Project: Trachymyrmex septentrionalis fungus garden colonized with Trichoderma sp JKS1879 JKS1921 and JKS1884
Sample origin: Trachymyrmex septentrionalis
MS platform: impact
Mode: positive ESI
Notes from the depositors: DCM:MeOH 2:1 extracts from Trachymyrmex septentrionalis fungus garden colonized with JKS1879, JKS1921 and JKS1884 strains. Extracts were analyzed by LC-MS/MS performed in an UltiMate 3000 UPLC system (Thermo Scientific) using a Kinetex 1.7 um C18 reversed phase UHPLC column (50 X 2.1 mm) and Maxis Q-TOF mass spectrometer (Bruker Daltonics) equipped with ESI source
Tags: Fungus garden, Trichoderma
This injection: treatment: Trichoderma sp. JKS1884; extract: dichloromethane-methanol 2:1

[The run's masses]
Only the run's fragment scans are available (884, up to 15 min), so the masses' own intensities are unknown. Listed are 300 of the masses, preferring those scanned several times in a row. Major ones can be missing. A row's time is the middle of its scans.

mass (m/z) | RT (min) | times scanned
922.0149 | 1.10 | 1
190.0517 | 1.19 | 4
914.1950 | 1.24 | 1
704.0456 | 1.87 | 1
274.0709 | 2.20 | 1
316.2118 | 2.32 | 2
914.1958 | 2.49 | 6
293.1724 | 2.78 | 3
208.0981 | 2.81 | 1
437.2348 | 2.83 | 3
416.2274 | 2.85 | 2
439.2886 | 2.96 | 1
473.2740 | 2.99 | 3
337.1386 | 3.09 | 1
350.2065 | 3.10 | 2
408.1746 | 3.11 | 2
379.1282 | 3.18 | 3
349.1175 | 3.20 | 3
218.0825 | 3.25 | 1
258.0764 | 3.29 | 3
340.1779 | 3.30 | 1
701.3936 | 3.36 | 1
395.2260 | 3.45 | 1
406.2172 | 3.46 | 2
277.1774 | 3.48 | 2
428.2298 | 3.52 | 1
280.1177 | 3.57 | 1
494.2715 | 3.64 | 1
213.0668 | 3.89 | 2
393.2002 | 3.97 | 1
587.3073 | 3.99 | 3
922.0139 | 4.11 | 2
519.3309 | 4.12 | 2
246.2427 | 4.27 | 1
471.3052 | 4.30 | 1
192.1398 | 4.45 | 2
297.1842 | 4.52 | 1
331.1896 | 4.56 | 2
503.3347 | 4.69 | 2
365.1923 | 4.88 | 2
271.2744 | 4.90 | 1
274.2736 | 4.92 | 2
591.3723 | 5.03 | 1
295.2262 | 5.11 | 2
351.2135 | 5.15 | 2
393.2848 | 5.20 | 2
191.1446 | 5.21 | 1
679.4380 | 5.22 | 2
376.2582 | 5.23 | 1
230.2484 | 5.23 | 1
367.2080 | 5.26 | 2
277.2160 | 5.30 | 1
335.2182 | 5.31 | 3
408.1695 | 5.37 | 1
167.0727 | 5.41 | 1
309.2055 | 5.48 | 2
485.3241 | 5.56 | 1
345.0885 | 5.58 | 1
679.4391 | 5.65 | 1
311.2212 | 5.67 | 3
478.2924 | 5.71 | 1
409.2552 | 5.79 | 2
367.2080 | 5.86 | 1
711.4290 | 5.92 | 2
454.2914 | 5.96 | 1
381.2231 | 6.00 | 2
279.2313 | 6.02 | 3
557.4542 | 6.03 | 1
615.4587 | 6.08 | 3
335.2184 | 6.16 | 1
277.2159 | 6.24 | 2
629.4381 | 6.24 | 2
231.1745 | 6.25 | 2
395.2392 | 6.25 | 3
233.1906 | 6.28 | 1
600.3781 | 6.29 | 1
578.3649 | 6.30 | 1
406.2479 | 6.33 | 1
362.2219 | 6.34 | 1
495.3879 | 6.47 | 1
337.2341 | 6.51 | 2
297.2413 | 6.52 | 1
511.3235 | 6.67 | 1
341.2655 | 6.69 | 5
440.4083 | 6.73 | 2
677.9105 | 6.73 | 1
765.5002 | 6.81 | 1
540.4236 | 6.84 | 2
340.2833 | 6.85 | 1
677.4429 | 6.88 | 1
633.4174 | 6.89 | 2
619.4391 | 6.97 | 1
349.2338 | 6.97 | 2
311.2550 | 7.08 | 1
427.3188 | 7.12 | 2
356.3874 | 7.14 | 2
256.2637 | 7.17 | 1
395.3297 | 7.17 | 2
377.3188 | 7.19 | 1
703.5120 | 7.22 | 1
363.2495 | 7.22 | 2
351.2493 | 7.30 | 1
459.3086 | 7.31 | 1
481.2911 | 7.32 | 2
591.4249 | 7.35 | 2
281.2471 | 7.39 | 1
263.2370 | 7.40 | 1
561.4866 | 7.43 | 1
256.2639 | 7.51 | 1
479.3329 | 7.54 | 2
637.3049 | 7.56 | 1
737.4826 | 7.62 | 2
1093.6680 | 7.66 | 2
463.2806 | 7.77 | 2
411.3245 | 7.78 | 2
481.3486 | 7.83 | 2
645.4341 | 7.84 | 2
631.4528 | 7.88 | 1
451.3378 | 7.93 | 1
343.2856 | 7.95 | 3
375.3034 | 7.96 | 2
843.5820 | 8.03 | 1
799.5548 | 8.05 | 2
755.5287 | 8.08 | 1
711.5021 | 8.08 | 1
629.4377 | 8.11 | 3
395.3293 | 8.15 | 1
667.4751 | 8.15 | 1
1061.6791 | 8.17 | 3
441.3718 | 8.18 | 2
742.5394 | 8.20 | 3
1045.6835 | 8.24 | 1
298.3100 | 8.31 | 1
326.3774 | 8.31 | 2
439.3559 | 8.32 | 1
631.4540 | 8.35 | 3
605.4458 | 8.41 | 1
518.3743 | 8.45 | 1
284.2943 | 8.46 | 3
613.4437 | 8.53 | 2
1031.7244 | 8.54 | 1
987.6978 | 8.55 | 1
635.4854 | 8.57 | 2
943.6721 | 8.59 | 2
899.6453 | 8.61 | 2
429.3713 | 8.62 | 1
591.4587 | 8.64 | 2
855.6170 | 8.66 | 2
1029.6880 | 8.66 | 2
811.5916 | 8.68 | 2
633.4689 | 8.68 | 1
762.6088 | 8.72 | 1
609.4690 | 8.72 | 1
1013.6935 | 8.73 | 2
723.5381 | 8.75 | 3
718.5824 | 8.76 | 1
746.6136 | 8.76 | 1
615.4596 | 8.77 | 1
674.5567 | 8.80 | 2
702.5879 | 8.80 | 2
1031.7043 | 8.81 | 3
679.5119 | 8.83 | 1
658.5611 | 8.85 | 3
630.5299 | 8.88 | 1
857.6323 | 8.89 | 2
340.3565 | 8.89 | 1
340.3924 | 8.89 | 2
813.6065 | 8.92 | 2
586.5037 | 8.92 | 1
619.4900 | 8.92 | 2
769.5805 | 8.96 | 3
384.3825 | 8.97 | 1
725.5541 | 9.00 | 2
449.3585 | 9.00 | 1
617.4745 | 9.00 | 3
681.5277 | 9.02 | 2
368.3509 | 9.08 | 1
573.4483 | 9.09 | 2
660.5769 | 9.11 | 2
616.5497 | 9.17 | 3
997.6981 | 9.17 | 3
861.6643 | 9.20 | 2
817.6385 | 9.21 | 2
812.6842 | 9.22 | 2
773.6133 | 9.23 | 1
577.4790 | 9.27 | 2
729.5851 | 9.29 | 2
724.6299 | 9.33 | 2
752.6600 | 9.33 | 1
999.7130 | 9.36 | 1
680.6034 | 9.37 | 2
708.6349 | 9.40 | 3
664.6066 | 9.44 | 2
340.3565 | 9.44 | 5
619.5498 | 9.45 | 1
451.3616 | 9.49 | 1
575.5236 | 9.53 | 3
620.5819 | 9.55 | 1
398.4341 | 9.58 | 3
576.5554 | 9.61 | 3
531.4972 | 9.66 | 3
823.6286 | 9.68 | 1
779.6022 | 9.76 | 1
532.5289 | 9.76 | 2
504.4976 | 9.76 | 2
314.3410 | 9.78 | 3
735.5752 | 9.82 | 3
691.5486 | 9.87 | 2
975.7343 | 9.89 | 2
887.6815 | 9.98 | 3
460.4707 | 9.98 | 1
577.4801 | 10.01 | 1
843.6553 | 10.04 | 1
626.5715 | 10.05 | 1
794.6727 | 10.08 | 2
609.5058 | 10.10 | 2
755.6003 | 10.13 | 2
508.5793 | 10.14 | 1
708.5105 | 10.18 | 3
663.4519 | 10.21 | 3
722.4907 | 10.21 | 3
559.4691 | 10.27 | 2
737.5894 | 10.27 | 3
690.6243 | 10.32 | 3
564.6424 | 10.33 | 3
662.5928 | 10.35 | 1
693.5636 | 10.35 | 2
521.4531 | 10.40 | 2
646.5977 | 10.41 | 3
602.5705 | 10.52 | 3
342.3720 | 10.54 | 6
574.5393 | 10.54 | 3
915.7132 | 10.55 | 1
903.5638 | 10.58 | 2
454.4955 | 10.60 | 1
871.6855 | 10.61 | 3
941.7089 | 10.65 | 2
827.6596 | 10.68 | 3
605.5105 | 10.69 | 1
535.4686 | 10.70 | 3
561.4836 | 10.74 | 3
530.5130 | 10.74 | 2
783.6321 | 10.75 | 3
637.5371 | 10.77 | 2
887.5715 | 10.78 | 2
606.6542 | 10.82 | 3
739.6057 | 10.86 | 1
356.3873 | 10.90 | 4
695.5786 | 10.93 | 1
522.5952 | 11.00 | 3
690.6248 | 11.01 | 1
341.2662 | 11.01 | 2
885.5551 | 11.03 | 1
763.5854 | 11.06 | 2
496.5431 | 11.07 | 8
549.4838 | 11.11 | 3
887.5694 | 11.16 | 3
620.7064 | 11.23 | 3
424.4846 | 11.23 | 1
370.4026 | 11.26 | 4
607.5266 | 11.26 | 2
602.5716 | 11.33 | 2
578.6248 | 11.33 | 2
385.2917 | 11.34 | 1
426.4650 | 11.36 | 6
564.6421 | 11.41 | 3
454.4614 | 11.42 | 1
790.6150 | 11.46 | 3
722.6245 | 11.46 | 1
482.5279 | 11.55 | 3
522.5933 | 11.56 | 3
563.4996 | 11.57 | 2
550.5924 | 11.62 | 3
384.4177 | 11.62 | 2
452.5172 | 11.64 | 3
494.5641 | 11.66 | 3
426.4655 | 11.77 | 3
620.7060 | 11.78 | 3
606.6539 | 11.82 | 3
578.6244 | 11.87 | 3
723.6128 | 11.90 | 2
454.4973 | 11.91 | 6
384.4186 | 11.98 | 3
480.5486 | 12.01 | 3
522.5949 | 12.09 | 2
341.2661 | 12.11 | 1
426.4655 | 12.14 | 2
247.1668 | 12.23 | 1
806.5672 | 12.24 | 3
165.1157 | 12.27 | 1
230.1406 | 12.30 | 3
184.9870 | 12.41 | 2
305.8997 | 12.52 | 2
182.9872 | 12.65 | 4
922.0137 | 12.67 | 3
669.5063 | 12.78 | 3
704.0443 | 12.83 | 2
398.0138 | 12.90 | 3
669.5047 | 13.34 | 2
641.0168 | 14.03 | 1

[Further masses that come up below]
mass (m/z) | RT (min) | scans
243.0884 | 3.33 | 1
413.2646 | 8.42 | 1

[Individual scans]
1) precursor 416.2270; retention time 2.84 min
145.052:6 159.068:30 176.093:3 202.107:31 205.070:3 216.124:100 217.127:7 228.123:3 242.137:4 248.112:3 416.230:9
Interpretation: C20H34NO8+; most likely C20H33NO8 as [M+H]+. No structure assigned.
Chance of each structure for C20H33NO8 [M+H]+: COC(=O)CCC(=O)OCCN1C(C)(C)CC(OC(=O)CCC(=O)O)CC1(C)C (in silico): 0.17 | not listed: 0.83
Fragment ions: 159.068 = C10H9NO+• | 202.107 = C9H16NO4+ | 216.124 = C10H18NO4+ | 416.230 = C20H34NO8+ precursor

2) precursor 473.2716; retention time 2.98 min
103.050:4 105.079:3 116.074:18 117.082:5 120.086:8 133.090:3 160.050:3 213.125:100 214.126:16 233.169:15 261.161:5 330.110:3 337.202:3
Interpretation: C25H37N4O5+; most likely C25H36N4O5 as [M+H]+. No structure assigned. Likely class: Polypeptides.
Chance of each structure for C25H36N4O5 [M+H]+: Ile-Phe-Pro-Pro, CCC(C)C(N)C(=O)NC(Cc1ccccc1)C(=O)N1CCCC1C(=O)N1CCCC1C(=O)O: 0.11 | CCC(C)C(NC(=O)C(N)Cc1ccccc1)C(=O)N1CCCC1C(=O)N1CCCC1C(=O)O (in silico): 0.11 | CC(C)CC(NC(=O)C(N)Cc1ccccc1)C(=O)N1CCCC1C(=O)N1CCCC1C(=O)O (in silico): 0.09 | not listed: 0.69
Fragment ions: 213.125 = C10H17N2O3+ | 261.161 = C15H21N2O2+

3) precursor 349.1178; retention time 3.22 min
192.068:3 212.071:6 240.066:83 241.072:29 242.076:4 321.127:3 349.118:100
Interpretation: C20H17N2O4+; most likely C20H16N2O4 as [M+H]+. No structure assigned.
Fragment ions: 212.071 = C13H10NO2+ | 240.066 = C14H10NO3+ | 321.127 = C19H17N2O3+ (loss of CO) | 349.118 = C20H17N2O4+ precursor

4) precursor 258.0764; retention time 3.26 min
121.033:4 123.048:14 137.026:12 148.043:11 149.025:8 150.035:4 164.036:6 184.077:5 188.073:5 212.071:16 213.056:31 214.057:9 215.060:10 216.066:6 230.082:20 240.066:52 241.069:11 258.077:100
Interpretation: C14H12NO4+; most likely C14H11NO4 as [M+H]+. No structure assigned.
Chance of each structure for C14H11NO4 [M+H]+: Clitocybin A, O=C1c2cc(O)cc(O)c2CN1c1ccc(O)cc1: 0.15 | not listed: 0.85
Fragment ions: 149.025 = C8H5O3+ | 164.036 = C8H6NO3+ (loss of C6H6O) | 184.077 = C12H10NO+ (loss of C2H2O3) | 188.073 = C11H10NO2+ (loss of C3H2O2) | 212.071 = C13H10NO2+ (loss of CH2O2) | 213.056 = C13H9O3+ (loss of CH3NO) | 216.066 = C12H10NO3+ (loss of C2H2O) | 230.082 = C13H12NO3+ (loss of CO) | 240.066 = C14H10NO3+ (loss of H2O) | 258.077 = C14H12NO4+ precursor

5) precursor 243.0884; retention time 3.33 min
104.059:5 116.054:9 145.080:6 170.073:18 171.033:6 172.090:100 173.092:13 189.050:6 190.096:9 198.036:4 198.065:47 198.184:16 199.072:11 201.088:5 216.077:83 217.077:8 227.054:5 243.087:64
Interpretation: Likely lumichrome, Cc1cc2nc3[nH]c(=O)[nH]c(=O)c3nc2cc1C (C12H10N4O2, [M+H]+).

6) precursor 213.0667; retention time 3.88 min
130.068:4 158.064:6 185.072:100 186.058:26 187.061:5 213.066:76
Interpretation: [M+H]+ of 2-Amino-3H-phenoxazin-3-one (C12H8N2O2); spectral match. o1c2cc(=O)c(N)cc-2nc2ccccc12.
Fragment ions: 185.072 = C11H9N2O+ (loss of CO) | 213.066 = C12H9N2O2+ precursor

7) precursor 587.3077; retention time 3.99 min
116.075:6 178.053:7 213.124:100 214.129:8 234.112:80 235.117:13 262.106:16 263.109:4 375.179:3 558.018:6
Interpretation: C30H43N4O8+; most likely C30H42N4O8 as [M+H]+. No structure assigned. This ion alone may not settle the call.
Fragment ions: 213.124 = C10H17N2O3+

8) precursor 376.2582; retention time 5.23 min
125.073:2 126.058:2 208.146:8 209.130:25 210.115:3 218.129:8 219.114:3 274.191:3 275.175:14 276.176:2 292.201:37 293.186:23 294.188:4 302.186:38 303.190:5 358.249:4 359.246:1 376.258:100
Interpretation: Likely CC(C)(C)C(=O)Nc1cc(NC(=O)C(C)(C)C)cc(NC(=O)C(C)(C)C)c1 (C21H33N3O3, [M+H]+).
Chance of each structure for C21H33N3O3 [M+H]+: CC(C)(C)C(=O)Nc1cc(NC(=O)C(C)(C)C)cc(NC(=O)C(C)(C)C)c1: 0.70 | not listed: 0.30
Fragment ions: 208.146 = C11H18N3O+ | 209.130 = C11H17N2O2+ | 210.115 = C11H16NO3+ | 218.129 = C12H16N3O+ | 219.114 = C12H15N2O2+ | 274.191 = C16H24N3O+ | 275.175 = C16H23N2O2+ from *c1cc(NC(=O)C(C)(C)C)cc(NC(=O)C(C)(C)C)c1 | 293.186 = C16H25N2O3+ (loss of C5H9N) | 302.186 = C17H24N3O2+ (loss of C4H10O) | 358.249 = C21H32N3O2+ (loss of H2O) | 376.258 = C21H34N3O3+ precursor

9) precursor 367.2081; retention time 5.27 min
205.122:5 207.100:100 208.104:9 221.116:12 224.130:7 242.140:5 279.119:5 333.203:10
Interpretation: Tentatively the lipid FA 18:2;O4 (C18H32O6, [M+Na]+).
Fragment ions: 205.122 = C11H18NaO2+ | 207.100 = C10H16NaO3+ | 221.116 = C11H18NaO3+

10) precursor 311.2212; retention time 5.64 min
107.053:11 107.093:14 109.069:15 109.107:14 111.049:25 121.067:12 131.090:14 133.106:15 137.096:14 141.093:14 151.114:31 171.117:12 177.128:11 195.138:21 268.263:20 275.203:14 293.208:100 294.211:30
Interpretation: C18H31O4+; most likely C18H30O4 as [M+H]+. No structure assigned.

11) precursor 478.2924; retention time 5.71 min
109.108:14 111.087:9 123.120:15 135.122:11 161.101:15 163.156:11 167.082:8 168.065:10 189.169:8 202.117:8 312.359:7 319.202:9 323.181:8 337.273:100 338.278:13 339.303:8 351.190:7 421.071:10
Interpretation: Level 3: LPE 18:2 | C23H44NO7P | [M+H]+.
Fragment ions: 168.065 = C8H10NO3+ | 337.273 = C21H37O3+

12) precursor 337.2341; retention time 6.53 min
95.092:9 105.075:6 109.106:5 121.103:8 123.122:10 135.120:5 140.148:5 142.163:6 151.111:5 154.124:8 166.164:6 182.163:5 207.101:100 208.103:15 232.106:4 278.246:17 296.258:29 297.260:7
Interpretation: [M+Na]+ of C18H34O4; best candidate, uncertain: Dibutyl sebacate, CCCCOC(=O)CCCCCCCCC(=O)OCCCC.
Chance of each structure for C18H34O4 [M+Na]+: Dibutyl sebacate, CCCCOC(=O)CCCCCCCCC(=O)OCCCC: 0.58 | not listed: 0.42
Fragment ions: 121.103 = C9H13+ | 151.111 = C8H16NaO+ | 207.101 = C10H16NaO3+

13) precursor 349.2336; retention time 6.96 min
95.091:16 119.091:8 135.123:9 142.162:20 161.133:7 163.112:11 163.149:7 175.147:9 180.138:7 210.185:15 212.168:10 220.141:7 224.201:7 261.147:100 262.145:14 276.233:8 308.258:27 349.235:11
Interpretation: C19H34NaO4+; most likely C19H34O4 as [M+Na]+. No structure assigned.
Fragment ions: 161.133 = C12H17+ | 163.112 = C11H15O+ | 163.149 = C12H19+ | 261.147 = C14H22NaO3+ (loss of C5H12O) | 349.235 = C19H34NaO4+ precursor

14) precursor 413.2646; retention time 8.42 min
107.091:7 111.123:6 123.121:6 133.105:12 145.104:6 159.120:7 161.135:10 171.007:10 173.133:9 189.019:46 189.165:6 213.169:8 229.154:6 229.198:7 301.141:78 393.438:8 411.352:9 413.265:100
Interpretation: [M+Na]+ of C24H38O4; a weak lead is Diisooctyl phthalate, CC(C)CCCCCOC(=O)c1ccccc1C(=O)OCCCCCC(C)C or something close to it.
Fragment ions: 173.133 = C13H17+ | 189.165 = C14H21+ | 229.198 = C17H25+ | 301.141 = C16H22NaO4+ | 413.265 = C24H38NaO4+ precursor

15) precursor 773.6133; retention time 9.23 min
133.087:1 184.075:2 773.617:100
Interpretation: Tentatively the lipid SM 38:2;O3 (C43H85N2O7P, [M+H]+).

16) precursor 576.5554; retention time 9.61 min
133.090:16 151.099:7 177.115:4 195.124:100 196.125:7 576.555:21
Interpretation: C34H74NO5+; most likely C34H70O5 as [M+NH4]+. No structure assigned.
Chance of each structure for C34H70O5 [M+NH4]+: CCCCCCCCCCCCCCCCCCCCCCCCCCOCCOCCOCCOCCO (in silico): 0.15 | CCCCCCCCCCCCCOCCOCCOCCOCCOCCCCCCCCCCCCC: 0.05 | not listed: 0.80
Fragment ions: 195.124 = C8H19O5+ | 576.555 = C34H74NO5+ precursor

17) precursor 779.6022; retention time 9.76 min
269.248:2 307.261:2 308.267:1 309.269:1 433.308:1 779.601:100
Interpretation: Tentatively the lipid SM 38:2;O2 (C43H85N2O6P, [M+Na]+). This scan alone may not settle the call.
Fragment ions: 269.248 = C17H33O2+ | 779.601 = C43H85N2NaO6P+ precursor

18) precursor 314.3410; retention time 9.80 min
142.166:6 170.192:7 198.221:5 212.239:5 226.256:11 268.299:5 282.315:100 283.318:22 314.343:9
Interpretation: C20H44NO+; most likely C20H43NO as [M+H]+. No structure assigned.
Fragment ions: 170.192 = C11H24N+ | 198.221 = C13H28N+ | 212.239 = C14H30N+ | 226.256 = C15H32N+ (loss of C5H12O) | 268.299 = C18H38N+ (loss of C2H6O) | 282.315 = C19H40N+ (loss of CH4O) | 314.343 = C20H44NO+ precursor

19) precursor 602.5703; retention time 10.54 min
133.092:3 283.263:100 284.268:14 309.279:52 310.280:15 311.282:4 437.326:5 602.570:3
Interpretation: C36H76NO5+; most likely C36H72O5 as [M+NH4]+. No structure assigned. This scan alone may not settle the call.
Chance of each structure for C36H72O5 [M+NH4]+: 2-[2-(2-tetradecoxyethoxy)ethoxy]ethyl hexadecanoate, CCCCCCCCCCCCCCCC(=O)OCCOCCOCCOCCCCCCCCCCCCCC: 0.35 | 2-[2-(2-dodecoxyethoxy)ethoxy]ethyl octadecanoate, CCCCCCCCCCCCCCCCCC(=O)OCCOCCOCCOCCCCCCCCCCCC: 0.05 | not listed: 0.60
Fragment ions: 283.263 = C18H35O2+ | 309.279 = C20H37O2+ | 602.570 = C36H76NO5+ precursor

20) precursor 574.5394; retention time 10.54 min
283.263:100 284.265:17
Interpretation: [M+NH4]+ of C34H68O5; a weak lead is 2-[2-(2-dodecoxyethoxy)ethoxy]ethyl hexadecanoate, CCCCCCCCCCCCCCCC(=O)OCCOCCOCCOCCCCCCCCCCCC or something close to it.
Fragment ions: 283.263 = C18H35O2+

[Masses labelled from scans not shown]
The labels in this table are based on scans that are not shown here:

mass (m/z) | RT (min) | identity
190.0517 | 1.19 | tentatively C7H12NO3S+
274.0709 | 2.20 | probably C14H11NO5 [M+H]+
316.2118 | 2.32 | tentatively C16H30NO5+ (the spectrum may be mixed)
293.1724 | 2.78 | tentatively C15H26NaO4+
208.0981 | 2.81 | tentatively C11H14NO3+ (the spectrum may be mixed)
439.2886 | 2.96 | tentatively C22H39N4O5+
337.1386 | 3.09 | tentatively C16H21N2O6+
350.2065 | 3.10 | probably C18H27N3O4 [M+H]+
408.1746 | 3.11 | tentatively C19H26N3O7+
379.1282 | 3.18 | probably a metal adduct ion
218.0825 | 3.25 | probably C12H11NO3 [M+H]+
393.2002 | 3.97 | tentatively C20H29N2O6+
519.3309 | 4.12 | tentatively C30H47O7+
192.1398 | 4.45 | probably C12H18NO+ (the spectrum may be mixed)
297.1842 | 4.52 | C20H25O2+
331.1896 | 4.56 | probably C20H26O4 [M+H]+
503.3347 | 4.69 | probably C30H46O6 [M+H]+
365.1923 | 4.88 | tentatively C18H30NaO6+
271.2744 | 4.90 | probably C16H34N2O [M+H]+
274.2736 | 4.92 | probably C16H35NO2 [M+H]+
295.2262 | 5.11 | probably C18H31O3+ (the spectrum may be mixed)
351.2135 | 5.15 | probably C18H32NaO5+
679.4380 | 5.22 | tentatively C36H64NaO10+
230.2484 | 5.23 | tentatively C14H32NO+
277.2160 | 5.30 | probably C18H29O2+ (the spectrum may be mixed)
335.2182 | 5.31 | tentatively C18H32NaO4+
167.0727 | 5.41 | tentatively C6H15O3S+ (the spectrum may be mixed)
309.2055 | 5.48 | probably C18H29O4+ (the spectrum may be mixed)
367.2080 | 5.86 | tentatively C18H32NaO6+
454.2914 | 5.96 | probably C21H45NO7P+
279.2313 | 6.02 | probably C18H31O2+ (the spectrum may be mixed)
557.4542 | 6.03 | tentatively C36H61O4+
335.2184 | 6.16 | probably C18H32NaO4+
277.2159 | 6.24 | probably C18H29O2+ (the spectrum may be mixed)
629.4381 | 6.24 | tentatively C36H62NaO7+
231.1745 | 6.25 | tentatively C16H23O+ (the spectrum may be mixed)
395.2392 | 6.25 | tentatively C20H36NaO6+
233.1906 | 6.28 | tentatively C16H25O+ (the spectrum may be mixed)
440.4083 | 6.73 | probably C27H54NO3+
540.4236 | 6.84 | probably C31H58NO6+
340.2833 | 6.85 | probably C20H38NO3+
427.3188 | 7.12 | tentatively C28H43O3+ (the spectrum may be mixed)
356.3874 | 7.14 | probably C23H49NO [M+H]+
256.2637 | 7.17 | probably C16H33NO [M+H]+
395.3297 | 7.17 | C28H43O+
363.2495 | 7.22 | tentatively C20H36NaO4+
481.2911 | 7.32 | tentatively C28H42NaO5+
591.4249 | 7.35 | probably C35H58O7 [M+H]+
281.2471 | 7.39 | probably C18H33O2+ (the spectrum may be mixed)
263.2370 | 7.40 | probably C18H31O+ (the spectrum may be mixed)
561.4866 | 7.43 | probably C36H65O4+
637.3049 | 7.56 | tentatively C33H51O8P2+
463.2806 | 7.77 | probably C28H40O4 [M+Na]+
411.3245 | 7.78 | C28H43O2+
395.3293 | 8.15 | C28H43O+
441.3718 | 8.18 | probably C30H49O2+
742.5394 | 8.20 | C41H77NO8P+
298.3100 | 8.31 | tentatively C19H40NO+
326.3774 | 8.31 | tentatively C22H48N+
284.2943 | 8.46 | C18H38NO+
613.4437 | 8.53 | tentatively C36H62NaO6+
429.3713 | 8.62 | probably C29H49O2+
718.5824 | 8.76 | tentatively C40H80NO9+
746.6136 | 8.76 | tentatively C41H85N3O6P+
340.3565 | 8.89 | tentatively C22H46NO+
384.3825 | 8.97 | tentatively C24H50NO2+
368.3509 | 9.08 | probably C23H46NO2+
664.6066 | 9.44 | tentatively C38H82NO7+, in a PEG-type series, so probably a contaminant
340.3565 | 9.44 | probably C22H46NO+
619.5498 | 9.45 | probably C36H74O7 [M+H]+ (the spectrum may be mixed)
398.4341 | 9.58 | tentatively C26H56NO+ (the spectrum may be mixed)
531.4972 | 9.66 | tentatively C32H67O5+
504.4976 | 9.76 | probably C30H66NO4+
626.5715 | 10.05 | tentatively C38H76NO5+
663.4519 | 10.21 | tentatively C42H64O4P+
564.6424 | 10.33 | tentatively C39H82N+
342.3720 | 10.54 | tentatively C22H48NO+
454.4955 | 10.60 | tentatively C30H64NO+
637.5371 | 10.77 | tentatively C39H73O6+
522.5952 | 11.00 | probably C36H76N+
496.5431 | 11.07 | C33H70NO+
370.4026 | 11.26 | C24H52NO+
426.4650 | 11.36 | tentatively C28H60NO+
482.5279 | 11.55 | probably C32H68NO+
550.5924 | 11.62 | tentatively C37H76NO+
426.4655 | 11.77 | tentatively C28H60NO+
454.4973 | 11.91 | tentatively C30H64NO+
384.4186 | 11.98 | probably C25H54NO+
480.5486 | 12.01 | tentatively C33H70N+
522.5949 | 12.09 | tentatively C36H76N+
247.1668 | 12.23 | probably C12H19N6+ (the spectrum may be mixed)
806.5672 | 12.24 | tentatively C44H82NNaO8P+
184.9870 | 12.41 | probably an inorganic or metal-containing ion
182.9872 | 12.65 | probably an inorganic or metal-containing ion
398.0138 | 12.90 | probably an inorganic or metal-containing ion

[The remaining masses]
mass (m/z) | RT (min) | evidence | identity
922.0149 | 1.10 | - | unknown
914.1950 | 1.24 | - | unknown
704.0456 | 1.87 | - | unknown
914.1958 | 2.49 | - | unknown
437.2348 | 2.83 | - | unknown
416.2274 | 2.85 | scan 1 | probably C20H33NO8 [M+H]+
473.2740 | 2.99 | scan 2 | probably C25H36N4O5 [M+H]+
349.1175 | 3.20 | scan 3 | probably C20H16N2O4 [M+H]+
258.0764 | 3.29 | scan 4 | probably C14H11NO4 [M+H]+
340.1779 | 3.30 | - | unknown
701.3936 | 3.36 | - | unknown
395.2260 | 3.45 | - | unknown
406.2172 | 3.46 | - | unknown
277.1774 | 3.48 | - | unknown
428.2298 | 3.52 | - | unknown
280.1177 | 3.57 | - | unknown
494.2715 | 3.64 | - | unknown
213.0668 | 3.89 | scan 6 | putatively 2-Amino-3H-phenoxazin-3-one, C12H8N2O2 [M+H]+
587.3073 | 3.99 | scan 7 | probably C30H42N4O8 [M+H]+
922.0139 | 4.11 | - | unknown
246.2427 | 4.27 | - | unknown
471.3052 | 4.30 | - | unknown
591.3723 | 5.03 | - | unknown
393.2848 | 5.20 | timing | probably [M+NH4]+ of the molecule that gives 376.2582 (C21H33N3O3), usually a lab contaminant
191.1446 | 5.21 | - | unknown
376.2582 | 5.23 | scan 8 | likely CC(C)(C)C(=O)Nc1cc(NC(=O)C(C)(C)C)cc(NC(=O)C(C)(C)C)c1, C21H33N3O3 [M+H]+, usually a lab contaminant
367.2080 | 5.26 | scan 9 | tentatively FA 18:2;O4, C18H32O6 [M+Na]+
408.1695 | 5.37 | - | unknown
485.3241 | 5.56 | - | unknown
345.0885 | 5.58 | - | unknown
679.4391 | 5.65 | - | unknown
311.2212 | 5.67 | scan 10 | probably C18H30O4 [M+H]+
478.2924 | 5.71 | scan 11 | LPE 18:2, C23H44NO7P [M+H]+
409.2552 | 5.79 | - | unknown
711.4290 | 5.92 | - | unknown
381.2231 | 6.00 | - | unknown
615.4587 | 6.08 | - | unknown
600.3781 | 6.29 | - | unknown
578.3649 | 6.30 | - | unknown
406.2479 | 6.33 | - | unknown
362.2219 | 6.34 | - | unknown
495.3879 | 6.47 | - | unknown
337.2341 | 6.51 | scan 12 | tentatively Dibutyl sebacate, C18H34O4 [M+Na]+, usually a lab contaminant
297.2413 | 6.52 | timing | probably [M+H-H2O]+ of the molecule that gives 337.2341 (tentatively Dibutyl sebacate), usually a lab contaminant
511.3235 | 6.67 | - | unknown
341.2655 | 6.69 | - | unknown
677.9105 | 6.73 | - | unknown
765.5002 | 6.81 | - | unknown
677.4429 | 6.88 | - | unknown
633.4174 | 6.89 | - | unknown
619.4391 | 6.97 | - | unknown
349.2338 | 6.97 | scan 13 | probably C19H34O4 [M+Na]+
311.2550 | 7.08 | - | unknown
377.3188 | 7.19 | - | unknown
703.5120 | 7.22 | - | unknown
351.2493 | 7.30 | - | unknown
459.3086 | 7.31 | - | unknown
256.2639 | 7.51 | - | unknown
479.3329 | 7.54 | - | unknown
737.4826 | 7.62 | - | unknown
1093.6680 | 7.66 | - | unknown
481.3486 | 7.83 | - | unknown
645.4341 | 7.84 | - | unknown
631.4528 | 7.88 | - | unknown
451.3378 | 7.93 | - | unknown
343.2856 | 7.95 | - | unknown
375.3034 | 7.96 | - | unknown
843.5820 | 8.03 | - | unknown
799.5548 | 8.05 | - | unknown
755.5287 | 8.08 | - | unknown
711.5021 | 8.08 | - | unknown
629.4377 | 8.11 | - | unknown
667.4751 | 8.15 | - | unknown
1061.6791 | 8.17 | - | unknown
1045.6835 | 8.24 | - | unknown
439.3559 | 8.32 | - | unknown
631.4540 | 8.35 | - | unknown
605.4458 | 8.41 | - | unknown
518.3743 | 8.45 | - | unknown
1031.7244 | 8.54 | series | probably an ethoxylated polymer, in a series with steps of C2H4O
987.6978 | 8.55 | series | probably an ethoxylated polymer, in a series with steps of C2H4O
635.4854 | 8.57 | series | probably an ethoxylated polymer, in a series with steps of C2H4O
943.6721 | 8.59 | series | probably an ethoxylated polymer, in a series with steps of C2H4O
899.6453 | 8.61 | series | probably an ethoxylated polymer, in a series with steps of C2H4O
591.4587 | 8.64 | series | probably an ethoxylated polymer, in a series with steps of C2H4O
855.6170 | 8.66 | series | probably an ethoxylated polymer, in a series with steps of C2H4O
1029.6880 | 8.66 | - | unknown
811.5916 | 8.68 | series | probably an ethoxylated polymer, in a series with steps of C2H4O
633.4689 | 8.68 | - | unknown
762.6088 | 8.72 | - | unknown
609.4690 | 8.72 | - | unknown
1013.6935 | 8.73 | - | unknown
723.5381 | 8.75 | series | probably an ethoxylated polymer, in a series with steps of C2H4O
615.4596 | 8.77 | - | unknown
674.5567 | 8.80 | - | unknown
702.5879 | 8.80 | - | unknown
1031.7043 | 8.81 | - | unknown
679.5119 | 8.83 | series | probably an ethoxylated polymer, in a series with steps of C2H4O
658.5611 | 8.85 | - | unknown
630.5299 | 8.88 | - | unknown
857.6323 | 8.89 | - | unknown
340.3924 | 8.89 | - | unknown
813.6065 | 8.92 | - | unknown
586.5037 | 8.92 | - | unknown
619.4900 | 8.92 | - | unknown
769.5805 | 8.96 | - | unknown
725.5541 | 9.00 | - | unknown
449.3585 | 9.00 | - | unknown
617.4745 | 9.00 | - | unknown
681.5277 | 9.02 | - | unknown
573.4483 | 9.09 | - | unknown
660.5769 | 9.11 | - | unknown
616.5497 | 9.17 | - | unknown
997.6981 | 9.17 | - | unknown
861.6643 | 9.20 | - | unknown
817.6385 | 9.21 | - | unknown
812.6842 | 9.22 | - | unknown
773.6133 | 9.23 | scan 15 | tentatively SM 38:2;O3, C43H85N2O7P [M+H]+
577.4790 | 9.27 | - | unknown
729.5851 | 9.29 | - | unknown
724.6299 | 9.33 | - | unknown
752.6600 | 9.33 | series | probably an ethoxylated polymer, in a series with steps of C2H4O
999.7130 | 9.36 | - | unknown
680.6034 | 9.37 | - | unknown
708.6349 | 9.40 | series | probably an ethoxylated polymer, in a series with steps of C2H4O
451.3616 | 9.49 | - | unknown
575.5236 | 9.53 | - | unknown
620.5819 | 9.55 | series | probably an ethoxylated polymer, in a series with steps of C2H4O
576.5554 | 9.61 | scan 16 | probably C34H70O5 [M+NH4]+, in a PEG-type series, so probably a contaminant
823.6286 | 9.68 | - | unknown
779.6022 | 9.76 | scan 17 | tentatively SM 38:2;O2, C43H85N2O6P [M+Na]+
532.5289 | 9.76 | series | probably an ethoxylated polymer, in a series with steps of C2H4O
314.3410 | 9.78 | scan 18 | probably C20H43NO [M+H]+
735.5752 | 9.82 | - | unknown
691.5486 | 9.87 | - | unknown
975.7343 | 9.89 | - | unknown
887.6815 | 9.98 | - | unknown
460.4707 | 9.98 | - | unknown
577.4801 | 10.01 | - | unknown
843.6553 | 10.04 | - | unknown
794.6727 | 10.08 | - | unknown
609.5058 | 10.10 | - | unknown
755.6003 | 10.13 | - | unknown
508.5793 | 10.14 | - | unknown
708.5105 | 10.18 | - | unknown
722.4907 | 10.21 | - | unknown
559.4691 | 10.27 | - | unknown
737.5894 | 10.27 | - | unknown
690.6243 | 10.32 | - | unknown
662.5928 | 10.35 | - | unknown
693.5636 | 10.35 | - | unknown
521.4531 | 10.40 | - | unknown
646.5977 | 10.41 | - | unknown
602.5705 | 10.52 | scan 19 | probably C36H72O5 [M+NH4]+
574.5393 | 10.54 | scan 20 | tentatively 2-[2-(2-dodecoxyethoxy)ethoxy]ethyl hexadecanoate or an isomer, C34H68O5 [M+NH4]+, usually a lab contaminant
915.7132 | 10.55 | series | probably an ethoxylated polymer, in a series with steps of C2H4O
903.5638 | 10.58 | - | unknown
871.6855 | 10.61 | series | probably an ethoxylated polymer, in a series with steps of C2H4O
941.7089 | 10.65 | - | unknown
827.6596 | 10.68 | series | probably an ethoxylated polymer, in a series with steps of C2H4O
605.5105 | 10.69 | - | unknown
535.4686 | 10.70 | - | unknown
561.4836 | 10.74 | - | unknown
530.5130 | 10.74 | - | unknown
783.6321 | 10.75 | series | probably an ethoxylated polymer, in a series with steps of C2H4O
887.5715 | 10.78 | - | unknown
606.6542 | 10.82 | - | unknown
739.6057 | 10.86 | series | probably an ethoxylated polymer, in a series with steps of C2H4O
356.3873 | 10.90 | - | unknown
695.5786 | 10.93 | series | probably an ethoxylated polymer, in a series with steps of C2H4O
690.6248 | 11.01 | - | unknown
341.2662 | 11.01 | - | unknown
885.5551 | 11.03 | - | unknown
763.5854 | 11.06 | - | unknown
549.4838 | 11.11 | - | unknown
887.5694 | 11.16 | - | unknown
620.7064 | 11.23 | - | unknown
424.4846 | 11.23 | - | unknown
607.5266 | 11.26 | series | probably an ethoxylated polymer, in a series with steps of C2H4O
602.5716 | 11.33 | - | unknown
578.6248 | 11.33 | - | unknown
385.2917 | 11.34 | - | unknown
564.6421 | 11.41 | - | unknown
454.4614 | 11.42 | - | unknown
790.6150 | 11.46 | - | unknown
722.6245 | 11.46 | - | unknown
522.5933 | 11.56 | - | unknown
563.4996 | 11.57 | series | probably an ethoxylated polymer, in a series with steps of C2H4O
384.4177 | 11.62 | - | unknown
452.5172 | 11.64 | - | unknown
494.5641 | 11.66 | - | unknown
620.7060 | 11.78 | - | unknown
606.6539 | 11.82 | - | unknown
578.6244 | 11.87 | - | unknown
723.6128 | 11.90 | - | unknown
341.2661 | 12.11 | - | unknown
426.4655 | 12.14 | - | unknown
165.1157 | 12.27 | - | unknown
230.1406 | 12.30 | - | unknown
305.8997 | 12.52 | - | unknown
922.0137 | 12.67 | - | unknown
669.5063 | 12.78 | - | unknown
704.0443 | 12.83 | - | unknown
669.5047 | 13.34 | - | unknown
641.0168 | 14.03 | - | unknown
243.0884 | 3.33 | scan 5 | likely lumichrome, C12H10N4O2 [M+H]+
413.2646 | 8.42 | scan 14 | tentatively Diisooctyl phthalate or an isomer, C24H38O4 [M+Na]+, usually a lab contaminant

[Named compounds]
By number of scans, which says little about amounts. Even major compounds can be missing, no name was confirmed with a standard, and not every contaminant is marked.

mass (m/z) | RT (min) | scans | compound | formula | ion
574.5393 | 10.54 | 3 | tentatively 2-[2-(2-dodecoxyethoxy)ethoxy]ethyl hexadecanoate or an isomer, usually a lab contaminant | C34H68O5 | [M+NH4]+
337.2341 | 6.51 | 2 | tentatively Dibutyl sebacate, usually a lab contaminant | C18H34O4 | [M+Na]+
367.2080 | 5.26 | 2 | tentatively FA 18:2;O4 | C18H32O6 | [M+Na]+
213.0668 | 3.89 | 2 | putatively 2-Amino-3H-phenoxazin-3-one | C12H8N2O2 | [M+H]+
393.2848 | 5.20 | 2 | likely CC(C)(C)C(=O)Nc1cc(NC(=O)C(C)(C)C)cc(NC(=O)C(C)(C)C)c1, usually a lab contaminant | C21H33N3O3 | probably [M+NH4]+
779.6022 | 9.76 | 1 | tentatively SM 38:2;O2 | C43H85N2O6P | [M+Na]+
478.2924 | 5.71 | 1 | LPE 18:2 | C23H44NO7P | [M+H]+
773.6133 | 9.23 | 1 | tentatively SM 38:2;O3 | C43H85N2O7P | [M+H]+
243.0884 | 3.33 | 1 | likely lumichrome | C12H10N4O2 | [M+H]+
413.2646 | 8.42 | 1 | tentatively Diisooctyl phthalate or an isomer, usually a lab contaminant | C24H38O4 | [M+Na]+